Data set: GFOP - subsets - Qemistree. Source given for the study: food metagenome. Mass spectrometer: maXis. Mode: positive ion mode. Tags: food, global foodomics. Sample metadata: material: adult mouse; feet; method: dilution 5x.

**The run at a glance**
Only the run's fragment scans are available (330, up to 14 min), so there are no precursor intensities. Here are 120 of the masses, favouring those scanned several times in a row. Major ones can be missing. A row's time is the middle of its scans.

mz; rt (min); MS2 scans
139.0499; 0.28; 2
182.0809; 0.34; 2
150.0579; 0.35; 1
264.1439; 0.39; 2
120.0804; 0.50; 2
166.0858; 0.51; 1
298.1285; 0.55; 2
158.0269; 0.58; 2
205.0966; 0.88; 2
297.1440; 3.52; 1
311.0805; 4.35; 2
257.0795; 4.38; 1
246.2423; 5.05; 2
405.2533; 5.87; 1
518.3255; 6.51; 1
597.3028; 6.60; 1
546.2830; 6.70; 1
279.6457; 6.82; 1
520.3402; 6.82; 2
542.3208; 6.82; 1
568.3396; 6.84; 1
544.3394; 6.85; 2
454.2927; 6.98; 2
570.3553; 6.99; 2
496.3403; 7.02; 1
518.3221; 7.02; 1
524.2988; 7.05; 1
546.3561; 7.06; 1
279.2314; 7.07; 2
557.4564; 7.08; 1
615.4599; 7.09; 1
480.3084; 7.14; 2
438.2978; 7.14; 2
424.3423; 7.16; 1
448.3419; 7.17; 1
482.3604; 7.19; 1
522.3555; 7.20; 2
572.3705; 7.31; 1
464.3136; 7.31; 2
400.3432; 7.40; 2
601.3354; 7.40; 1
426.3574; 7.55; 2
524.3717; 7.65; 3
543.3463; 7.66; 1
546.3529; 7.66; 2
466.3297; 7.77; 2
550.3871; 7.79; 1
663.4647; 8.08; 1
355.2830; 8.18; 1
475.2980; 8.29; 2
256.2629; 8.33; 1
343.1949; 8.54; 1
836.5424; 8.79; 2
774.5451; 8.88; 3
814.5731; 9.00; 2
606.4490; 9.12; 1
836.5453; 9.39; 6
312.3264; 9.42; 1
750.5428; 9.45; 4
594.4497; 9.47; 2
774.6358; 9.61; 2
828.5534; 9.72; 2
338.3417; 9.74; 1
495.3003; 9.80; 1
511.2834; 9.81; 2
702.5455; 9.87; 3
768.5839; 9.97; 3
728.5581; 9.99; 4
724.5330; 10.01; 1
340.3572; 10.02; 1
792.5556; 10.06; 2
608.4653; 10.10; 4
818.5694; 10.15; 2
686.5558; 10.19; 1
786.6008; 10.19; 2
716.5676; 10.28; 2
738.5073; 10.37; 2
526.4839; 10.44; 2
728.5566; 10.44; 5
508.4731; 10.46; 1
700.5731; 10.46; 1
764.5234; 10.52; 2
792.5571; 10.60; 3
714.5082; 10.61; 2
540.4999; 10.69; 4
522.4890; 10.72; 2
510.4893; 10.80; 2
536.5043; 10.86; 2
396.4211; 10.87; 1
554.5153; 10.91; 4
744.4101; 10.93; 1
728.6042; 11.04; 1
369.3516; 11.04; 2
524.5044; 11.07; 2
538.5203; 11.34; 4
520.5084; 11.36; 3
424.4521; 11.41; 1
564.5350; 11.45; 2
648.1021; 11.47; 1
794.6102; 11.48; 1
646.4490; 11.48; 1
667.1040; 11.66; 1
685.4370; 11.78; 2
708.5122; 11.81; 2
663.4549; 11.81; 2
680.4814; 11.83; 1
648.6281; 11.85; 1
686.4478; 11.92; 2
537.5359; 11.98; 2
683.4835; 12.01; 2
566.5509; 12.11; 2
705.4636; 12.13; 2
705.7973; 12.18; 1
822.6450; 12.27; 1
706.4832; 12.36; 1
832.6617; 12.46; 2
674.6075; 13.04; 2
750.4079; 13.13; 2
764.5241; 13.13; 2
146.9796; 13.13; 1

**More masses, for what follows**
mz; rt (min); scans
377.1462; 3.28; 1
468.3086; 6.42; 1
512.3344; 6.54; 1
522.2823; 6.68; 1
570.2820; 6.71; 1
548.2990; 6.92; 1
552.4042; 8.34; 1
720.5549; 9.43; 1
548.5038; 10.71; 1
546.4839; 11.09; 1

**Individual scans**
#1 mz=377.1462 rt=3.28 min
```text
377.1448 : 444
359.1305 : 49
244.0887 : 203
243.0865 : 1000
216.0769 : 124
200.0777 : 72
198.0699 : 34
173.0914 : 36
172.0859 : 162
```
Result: Level 2: Riboflavin | C17H20N4O6 | [M+H]+ | Cc1cc2nc3c(=O)[nH]c(=O)nc-3n(CC(O)C(O)C(O)CO)c2cc1C.
Fragment ions:
172.0859 C10H10N3+
377.1448 C17H21N4O6+ (precursor)

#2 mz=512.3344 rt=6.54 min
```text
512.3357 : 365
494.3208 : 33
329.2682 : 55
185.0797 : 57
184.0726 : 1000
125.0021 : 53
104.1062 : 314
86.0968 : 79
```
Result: A weak lead: LPC 16:0;O, C24H50NO8P, [M+H]+.
Fragment ions:
86.0968 C5H12N+
104.1062 C5H14NO+
185.0797 C9H13O4+
329.2682 C19H37O4+
512.3357 C24H51NO8P+ (precursor)

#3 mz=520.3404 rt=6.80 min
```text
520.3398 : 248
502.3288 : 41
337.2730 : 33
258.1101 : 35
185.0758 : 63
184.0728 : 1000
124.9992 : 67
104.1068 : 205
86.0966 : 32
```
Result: [M+H]+ of LPC 18:2, C26H50NO7P (rule-based lipid annotation).
Fragment ions:
104.1068 C5H14NO+
124.9992 C2H6O4P+
502.3288 C26H49NO6P+ loss of H2O
520.3398 C26H51NO7P+ (precursor)

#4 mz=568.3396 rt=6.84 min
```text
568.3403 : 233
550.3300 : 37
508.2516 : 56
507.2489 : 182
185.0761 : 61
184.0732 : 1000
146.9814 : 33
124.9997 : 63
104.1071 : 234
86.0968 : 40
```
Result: Likely the lipid LPC 22:6 (C30H50NO7P, [M+H]+).
Fragment ions:
86.0968 C5H12N+
104.1071 C5H14NO+
124.9997 C2H6O4P+
568.3403 C30H51NO7P+ (precursor)

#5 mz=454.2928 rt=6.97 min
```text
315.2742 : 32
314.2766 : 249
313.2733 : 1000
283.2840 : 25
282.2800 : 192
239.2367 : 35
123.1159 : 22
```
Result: [M+H]+ of LPE 16:0, C21H44NO7P (rule-based lipid annotation). The spectrum gives chain length, not branching or attachment site.
Fragment ions:
282.2800 C18H36NO+
313.2733 C19H37O3+

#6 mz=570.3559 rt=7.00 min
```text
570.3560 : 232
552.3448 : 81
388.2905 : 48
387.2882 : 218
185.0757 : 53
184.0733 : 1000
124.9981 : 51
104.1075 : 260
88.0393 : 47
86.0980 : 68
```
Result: lysophosphatidylcholine; LPC 22:5; C30H52NO7P; [M+H]+.
Fragment ions:
88.0393 C3H6NO2+
104.1075 C5H14NO+
387.2882 C25H39O3+
552.3448 C30H51NO6P+ loss of H2O
570.3560 C30H53NO7P+ (precursor)

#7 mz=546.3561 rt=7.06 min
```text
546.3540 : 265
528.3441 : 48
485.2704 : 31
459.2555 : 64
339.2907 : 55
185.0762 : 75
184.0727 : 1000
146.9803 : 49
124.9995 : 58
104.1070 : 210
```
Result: Likely the lipid LPC 20:3 (C28H52NO7P, [M+H]+).
Fragment ions:
104.1070 C5H14NO+
124.9995 C2H6O4P+
528.3441 C28H51NO6P+ loss of H2O
546.3540 C28H53NO7P+ (precursor)

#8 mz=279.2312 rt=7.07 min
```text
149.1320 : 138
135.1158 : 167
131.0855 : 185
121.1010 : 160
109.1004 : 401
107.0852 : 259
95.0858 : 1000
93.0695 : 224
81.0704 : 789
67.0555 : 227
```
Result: Likely the lipid FA 18:3 (C18H30O2, [M+H]+).
Fragment ions:
81.0704 C6H9+
93.0695 C7H9+
95.0858 C7H11+
107.0852 C8H11+
109.1004 C8H13+
121.1010 C9H13+
131.0855 C10H11+
135.1158 C10H15+
149.1320 C11H17+

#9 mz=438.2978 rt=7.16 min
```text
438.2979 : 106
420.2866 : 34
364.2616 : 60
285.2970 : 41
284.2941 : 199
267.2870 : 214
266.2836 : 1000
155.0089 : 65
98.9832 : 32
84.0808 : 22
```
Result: C21H44NO6P, seen as [M+H]+: LPE O-16:1.
Fragment ions:
84.0808 C5H10N+
98.9832 H4O4P+
266.2836 C18H36N+
284.2941 C18H38NO+
364.2616 C18H39NO4P+ loss of C3H6O2
420.2866 C21H43NO5P+ loss of H2O
438.2979 C21H45NO6P+ (precursor)

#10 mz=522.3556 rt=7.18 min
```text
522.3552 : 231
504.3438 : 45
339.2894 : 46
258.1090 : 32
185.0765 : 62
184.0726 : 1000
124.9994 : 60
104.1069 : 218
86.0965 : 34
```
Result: Lipid: LPC 18:1 (C26H52NO7P, [M+H]+). Double-bond position and branching are not determined.
Fragment ions:
104.1069 C5H14NO+
124.9994 C2H6O4P+
339.2894 C21H39O3+
504.3438 C26H51NO6P+ loss of H2O
522.3552 C26H53NO7P+ (precursor)

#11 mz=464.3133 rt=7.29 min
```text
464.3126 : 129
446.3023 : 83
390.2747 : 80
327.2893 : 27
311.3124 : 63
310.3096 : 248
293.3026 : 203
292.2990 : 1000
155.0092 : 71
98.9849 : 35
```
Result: Lipid LPE O-18:2 (C23H46NO6P, [M+H]+), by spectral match. Double-bond position and branching are not determined.
Fragment ions:
155.0092 C3H8O5P+
292.2990 C20H38N+
310.3096 C20H40NO+
390.2747 C20H41NO4P+ loss of C3H6O2
446.3023 C23H45NO5P+ loss of H2O
464.3126 C23H47NO6P+ (precursor)

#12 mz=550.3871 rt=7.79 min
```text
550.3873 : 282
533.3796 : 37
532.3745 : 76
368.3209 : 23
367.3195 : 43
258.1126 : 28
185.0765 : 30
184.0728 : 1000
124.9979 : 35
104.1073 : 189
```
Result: Fragments are those of a lysophosphatidylcholine. Mass fits LPC 20:1, C28H56NO7P, as [M+H]+.
Fragment ions:
104.1073 C5H14NO+
367.3195 C23H43O3+
532.3745 C28H55NO6P+ loss of H2O
550.3873 C28H57NO7P+ (precursor)

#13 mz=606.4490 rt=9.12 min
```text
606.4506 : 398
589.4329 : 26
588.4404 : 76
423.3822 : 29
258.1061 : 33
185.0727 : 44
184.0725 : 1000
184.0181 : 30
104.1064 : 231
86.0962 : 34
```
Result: lysophosphatidylcholine; LPC 24:1; C32H64NO7P; [M+H]+. Double-bond position and branching are not determined.
Fragment ions:
104.1064 C5H14NO+
588.4404 C32H63NO6P+ loss of H2O
606.4506 C32H65NO7P+ (precursor)

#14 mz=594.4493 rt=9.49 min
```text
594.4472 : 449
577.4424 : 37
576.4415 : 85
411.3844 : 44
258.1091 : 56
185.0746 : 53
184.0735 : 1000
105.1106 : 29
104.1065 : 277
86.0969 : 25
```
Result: lysophosphatidylcholine; LPC 23:0; C31H64NO7P; [M+H]+.
Fragment ions:
104.1065 C5H14NO+
258.1091 C8H21NO6P+
594.4472 C31H65NO7P+ (precursor)

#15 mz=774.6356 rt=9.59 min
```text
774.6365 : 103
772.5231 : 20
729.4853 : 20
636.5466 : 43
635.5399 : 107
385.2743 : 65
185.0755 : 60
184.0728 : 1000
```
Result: ether phosphatidylcholine; PC O-36:1; C44H88NO7P; [M+H]+.
Fragment ions:
385.2743 C25H37O3+
774.6365 C44H89NO7P+ (precursor)

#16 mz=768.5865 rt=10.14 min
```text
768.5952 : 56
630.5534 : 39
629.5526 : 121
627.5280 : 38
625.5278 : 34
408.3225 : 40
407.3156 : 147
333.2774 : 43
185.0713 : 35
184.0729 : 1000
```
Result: Level 3: PC O-36:4 | C44H82NO7P | [M+H]+. Only the total of carbons and double bonds is known.
Fragment ions:
333.2774 C22H37O2+
407.3156 C25H43O4+
768.5952 C44H83NO7P+ (precursor)

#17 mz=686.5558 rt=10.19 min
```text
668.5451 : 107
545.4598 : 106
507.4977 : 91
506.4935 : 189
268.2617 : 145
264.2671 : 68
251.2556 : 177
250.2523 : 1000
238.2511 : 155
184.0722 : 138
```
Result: A weak lead: HexCer 33:1;O2, C39H75NO8, [M+H]+.
Fragment ions:
238.2511 C16H32N+
250.2523 C17H32N+
264.2671 C18H34N+
268.2617 C17H34NO+
506.4935 C33H64NO2+
668.5451 C39H74NO7+ loss of H2O

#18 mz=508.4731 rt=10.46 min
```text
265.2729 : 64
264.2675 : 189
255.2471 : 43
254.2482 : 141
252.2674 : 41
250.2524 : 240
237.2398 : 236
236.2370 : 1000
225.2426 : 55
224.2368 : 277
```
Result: A weak lead: Cer 32:2;O2, C32H61NO3, [M+H]+.
Fragment ions:
224.2368 C15H30N+
236.2370 C16H30N+
250.2524 C17H32N+
252.2674 C17H34N+
254.2482 C16H32NO+
264.2675 C18H34N+

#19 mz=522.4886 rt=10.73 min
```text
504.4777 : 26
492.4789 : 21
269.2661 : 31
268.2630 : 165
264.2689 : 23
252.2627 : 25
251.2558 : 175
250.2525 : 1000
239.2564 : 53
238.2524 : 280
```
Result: A weak lead: Cer 33:2;O2, C33H63NO3, [M+H]+.
Fragment ions:
238.2524 C16H32N+
250.2525 C17H32N+
268.2630 C17H34NO+

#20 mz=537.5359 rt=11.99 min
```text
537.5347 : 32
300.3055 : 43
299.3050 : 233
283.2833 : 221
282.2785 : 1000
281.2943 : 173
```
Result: Tentatively N-[2-(hexadecanoylamino)ethyl]hexadecanamide, CCCCCCCCCCCCCCCC(=O)NCCNC(=O)CCCCCCCCCCCCCCC or a related isomer (C34H68N2O2, [M+H]+).
Fragment ions:
281.2943 C18H37N2+
282.2785 C18H36NO+
299.3050 C18H39N2O+
537.5347 C34H69N2O2+ (precursor)

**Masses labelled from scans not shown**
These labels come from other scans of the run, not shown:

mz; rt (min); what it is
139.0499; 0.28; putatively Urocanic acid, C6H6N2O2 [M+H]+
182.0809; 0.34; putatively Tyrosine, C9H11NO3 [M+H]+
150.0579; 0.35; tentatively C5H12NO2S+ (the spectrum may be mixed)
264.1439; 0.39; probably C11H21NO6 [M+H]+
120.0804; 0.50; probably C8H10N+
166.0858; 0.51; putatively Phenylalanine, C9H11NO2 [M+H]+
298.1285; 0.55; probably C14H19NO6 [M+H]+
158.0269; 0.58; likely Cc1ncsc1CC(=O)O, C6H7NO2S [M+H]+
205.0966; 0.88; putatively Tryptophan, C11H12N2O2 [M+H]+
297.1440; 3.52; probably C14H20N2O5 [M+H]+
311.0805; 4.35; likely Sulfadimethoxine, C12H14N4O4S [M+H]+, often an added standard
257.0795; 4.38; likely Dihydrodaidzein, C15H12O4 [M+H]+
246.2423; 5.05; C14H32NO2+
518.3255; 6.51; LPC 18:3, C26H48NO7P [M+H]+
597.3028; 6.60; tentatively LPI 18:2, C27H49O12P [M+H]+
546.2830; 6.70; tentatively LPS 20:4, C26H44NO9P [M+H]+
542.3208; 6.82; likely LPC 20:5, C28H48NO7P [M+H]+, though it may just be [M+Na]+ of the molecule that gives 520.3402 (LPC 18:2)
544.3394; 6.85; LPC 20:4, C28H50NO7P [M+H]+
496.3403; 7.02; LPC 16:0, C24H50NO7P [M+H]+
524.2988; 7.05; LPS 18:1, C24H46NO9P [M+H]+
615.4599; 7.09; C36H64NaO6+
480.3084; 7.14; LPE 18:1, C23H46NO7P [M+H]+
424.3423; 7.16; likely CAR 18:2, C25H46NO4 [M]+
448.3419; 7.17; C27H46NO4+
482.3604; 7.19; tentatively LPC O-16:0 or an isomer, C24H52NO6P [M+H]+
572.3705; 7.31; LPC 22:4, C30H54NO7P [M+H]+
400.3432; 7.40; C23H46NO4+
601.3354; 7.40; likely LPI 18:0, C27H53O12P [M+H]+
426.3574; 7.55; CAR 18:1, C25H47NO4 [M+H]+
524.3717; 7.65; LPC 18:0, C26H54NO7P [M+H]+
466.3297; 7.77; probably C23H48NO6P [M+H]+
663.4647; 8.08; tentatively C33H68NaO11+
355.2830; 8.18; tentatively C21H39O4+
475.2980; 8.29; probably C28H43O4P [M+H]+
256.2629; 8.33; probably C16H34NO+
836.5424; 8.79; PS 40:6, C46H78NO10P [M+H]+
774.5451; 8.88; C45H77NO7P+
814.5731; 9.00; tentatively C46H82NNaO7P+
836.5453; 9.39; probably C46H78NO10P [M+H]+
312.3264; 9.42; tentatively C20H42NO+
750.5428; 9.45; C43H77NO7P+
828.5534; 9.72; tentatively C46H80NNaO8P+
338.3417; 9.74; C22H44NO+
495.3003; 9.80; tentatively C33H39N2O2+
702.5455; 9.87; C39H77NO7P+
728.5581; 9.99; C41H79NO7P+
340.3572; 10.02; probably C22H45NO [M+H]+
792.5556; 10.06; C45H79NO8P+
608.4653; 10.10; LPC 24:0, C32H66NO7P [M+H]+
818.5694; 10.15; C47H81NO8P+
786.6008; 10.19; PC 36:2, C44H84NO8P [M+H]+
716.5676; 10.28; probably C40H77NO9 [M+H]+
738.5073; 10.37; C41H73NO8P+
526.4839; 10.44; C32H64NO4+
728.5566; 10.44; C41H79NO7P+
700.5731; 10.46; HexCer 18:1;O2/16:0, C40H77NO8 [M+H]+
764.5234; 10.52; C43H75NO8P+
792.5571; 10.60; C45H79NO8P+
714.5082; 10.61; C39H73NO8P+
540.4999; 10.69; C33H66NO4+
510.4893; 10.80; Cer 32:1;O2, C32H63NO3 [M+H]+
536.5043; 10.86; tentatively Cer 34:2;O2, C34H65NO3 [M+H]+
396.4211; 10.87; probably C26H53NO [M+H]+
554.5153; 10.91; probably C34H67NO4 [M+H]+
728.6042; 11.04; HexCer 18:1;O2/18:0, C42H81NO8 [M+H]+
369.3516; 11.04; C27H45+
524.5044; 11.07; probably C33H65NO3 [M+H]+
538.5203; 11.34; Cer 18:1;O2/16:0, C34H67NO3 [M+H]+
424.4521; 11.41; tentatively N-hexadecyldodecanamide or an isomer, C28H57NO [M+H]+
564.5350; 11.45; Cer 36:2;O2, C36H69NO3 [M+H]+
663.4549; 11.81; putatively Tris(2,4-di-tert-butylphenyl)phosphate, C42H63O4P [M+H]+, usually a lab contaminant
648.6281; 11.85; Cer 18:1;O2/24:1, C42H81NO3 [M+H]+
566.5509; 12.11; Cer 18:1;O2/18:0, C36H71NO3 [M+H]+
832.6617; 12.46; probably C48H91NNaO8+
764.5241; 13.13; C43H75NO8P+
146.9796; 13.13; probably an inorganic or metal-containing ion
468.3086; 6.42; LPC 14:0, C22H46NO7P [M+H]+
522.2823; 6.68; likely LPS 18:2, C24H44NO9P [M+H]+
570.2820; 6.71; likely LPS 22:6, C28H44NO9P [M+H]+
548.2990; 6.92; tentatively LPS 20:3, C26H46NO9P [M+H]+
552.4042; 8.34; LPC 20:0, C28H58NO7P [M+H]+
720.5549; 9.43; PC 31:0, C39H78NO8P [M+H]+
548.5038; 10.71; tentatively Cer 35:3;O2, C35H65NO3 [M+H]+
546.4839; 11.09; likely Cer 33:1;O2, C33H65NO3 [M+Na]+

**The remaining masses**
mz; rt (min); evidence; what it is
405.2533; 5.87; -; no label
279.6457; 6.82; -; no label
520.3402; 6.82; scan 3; LPC 18:2, C26H50NO7P [M+H]+
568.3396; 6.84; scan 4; likely LPC 22:6, C30H50NO7P [M+H]+
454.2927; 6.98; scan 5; LPE 16:0, C21H44NO7P [M+H]+
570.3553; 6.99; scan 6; LPC 22:5, C30H52NO7P [M+H]+
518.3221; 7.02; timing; probably [M+Na]+ of the molecule that gives 496.3403 (LPC 16:0)
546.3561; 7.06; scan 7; likely LPC 20:3, C28H52NO7P [M+H]+
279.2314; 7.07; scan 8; likely FA 18:3, C18H30O2 [M+H]+
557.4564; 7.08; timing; probably [2M+H]+ of the molecule that gives 279.2314 (likely FA 18:3)
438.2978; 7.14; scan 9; putatively LPE O-16:1, C21H44NO6P [M+H]+
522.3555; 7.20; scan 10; LPC 18:1, C26H52NO7P [M+H]+
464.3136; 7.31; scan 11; putatively LPE O-18:2, C23H46NO6P [M+H]+
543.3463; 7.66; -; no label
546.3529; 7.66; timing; probably [M+Na]+ of the molecule that gives 524.3717 (LPC 18:0)
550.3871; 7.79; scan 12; LPC 20:1, C28H56NO7P [M+H]+
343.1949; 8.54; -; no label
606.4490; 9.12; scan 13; LPC 24:1, C32H64NO7P [M+H]+
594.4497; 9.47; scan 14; LPC 23:0, C31H64NO7P [M+H]+
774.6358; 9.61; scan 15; PC O-36:1, C44H88NO7P [M+H]+
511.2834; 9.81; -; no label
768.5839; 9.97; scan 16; PC O-36:4, C44H82NO7P [M+H]+
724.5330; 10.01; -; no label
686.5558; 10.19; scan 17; tentatively HexCer 33:1;O2, C39H75NO8 [M+H]+
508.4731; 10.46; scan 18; tentatively Cer 32:2;O2, C32H61NO3 [M+H]+
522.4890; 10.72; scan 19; tentatively Cer 33:2;O2, C33H63NO3 [M+H]+
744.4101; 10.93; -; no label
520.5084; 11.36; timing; probably [M+H-H2O]+ of the molecule that gives 538.5203 (Cer 18:1;O2/16:0)
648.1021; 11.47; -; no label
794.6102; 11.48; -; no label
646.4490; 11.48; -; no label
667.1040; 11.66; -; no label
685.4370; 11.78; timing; probably [M+Na]+ of the molecule that gives 663.4549 (putatively Tris(2,4-di-tert-butylphenyl)phosphate), usually a lab contaminant
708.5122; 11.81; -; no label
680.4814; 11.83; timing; probably [M+NH4]+ of the molecule that gives 663.4549 (putatively Tris(2,4-di-tert-butylphenyl)phosphate), usually a lab contaminant
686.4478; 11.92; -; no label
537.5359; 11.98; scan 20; tentatively N-[2-(hexadecanoylamino)ethyl]hexadecanamide or an isomer, C34H68N2O2 [M+H]+, usually a lab contaminant
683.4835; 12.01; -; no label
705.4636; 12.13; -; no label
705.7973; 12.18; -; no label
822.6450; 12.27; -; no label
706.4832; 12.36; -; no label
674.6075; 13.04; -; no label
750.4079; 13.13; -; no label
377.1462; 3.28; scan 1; putatively Riboflavin, C17H20N4O6 [M+H]+
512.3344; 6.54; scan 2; tentatively LPC 16:0;O, C24H50NO8P [M+H]+

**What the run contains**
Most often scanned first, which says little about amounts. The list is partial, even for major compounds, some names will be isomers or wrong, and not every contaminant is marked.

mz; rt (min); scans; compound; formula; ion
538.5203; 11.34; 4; Cer 18:1;O2/16:0; C34H67NO3; [M+H]+
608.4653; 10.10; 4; LPC 24:0; C32H66NO7P; [M+H]+
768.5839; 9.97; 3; PC O-36:4; C44H82NO7P; [M+H]+
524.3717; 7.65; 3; LPC 18:0; C26H54NO7P; [M+H]+
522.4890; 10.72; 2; tentatively Cer 33:2;O2; C33H63NO3; [M+H]+
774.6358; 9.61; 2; PC O-36:1; C44H88NO7P; [M+H]+
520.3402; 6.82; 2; LPC 18:2; C26H50NO7P; [M+H]+
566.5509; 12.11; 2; Cer 18:1;O2/18:0; C36H71NO3; [M+H]+
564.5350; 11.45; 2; Cer 36:2;O2; C36H69NO3; [M+H]+
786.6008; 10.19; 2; PC 36:2; C44H84NO8P; [M+H]+
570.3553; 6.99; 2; LPC 22:5; C30H52NO7P; [M+H]+
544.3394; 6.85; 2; LPC 20:4; C28H50NO7P; [M+H]+
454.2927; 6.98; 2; LPE 16:0; C21H44NO7P; [M+H]+
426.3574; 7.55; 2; CAR 18:1; C25H47NO4; [M+H]+
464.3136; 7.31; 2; putatively LPE O-18:2; C23H46NO6P; [M+H]+
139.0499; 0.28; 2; putatively Urocanic acid; C6H6N2O2; [M+H]+
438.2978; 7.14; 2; putatively LPE O-16:1; C21H44NO6P; [M+H]+
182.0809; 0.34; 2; putatively Tyrosine; C9H11NO3; [M+H]+
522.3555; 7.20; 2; LPC 18:1; C26H52NO7P; [M+H]+
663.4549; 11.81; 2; putatively Tris(2,4-di-tert-butylphenyl)phosphate, usually a lab contaminant; C42H63O4P; [M+H]+
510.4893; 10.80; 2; Cer 32:1;O2; C32H63NO3; [M+H]+
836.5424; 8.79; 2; PS 40:6; C46H78NO10P; [M+H]+
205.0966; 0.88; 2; putatively Tryptophan; C11H12N2O2; [M+H]+
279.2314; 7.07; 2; likely FA 18:3; C18H30O2; [M+H]+
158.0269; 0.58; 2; likely Cc1ncsc1CC(=O)O; C6H7NO2S; [M+H]+
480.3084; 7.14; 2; LPE 18:1; C23H46NO7P; [M+H]+
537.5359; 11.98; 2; tentatively N-[2-(hexadecanoylamino)ethyl]hexadecanamide or an isomer, usually a lab contaminant; C34H68N2O2; [M+H]+
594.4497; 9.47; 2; LPC 23:0; C31H64NO7P; [M+H]+
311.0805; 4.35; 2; likely Sulfadimethoxine, often an added standard; C12H14N4O4S; [M+H]+
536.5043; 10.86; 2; tentatively Cer 34:2;O2; C34H65NO3; [M+H]+
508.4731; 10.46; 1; tentatively Cer 32:2;O2; C32H61NO3; [M+H]+
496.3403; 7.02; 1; LPC 16:0; C24H50NO7P; [M+H]+
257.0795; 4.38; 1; likely Dihydrodaidzein; C15H12O4; [M+H]+
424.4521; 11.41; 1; tentatively N-hexadecyldodecanamide or an isomer; C28H57NO; [M+H]+
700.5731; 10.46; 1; HexCer 18:1;O2/16:0; C40H77NO8; [M+H]+
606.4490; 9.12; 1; LPC 24:1; C32H64NO7P; [M+H]+
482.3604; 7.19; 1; tentatively LPC O-16:0 or an isomer; C24H52NO6P; [M+H]+
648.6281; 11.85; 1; Cer 18:1;O2/24:1; C42H81NO3; [M+H]+
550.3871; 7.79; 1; LPC 20:1; C28H56NO7P; [M+H]+
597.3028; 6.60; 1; tentatively LPI 18:2; C27H49O12P; [M+H]+
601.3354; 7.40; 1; likely LPI 18:0; C27H53O12P; [M+H]+
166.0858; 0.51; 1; putatively Phenylalanine; C9H11NO2; [M+H]+
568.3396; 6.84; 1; likely LPC 22:6; C30H50NO7P; [M+H]+
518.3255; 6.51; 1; LPC 18:3; C26H48NO7P; [M+H]+
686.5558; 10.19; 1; tentatively HexCer 33:1;O2; C39H75NO8; [M+H]+
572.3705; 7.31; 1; LPC 22:4; C30H54NO7P; [M+H]+
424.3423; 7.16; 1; likely CAR 18:2; C25H46NO4; [M]+
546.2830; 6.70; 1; tentatively LPS 20:4; C26H44NO9P; [M+H]+
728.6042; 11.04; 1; HexCer 18:1;O2/18:0; C42H81NO8; [M+H]+
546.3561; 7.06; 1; likely LPC 20:3; C28H52NO7P; [M+H]+
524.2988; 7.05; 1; LPS 18:1; C24H46NO9P; [M+H]+
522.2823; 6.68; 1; likely LPS 18:2; C24H44NO9P; [M+H]+
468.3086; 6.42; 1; LPC 14:0; C22H46NO7P; [M+H]+
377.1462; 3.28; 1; putatively Riboflavin; C17H20N4O6; [M+H]+
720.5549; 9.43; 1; PC 31:0; C39H78NO8P; [M+H]+
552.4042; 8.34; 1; LPC 20:0; C28H58NO7P; [M+H]+
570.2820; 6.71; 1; likely LPS 22:6; C28H44NO9P; [M+H]+
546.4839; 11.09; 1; likely Cer 33:1;O2; C33H65NO3; [M+Na]+
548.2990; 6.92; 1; tentatively LPS 20:3; C26H46NO9P; [M+H]+
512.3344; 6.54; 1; tentatively LPC 16:0;O; C24H50NO8P; [M+H]+
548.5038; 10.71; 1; tentatively Cer 35:3;O2; C35H65NO3; [M+H]+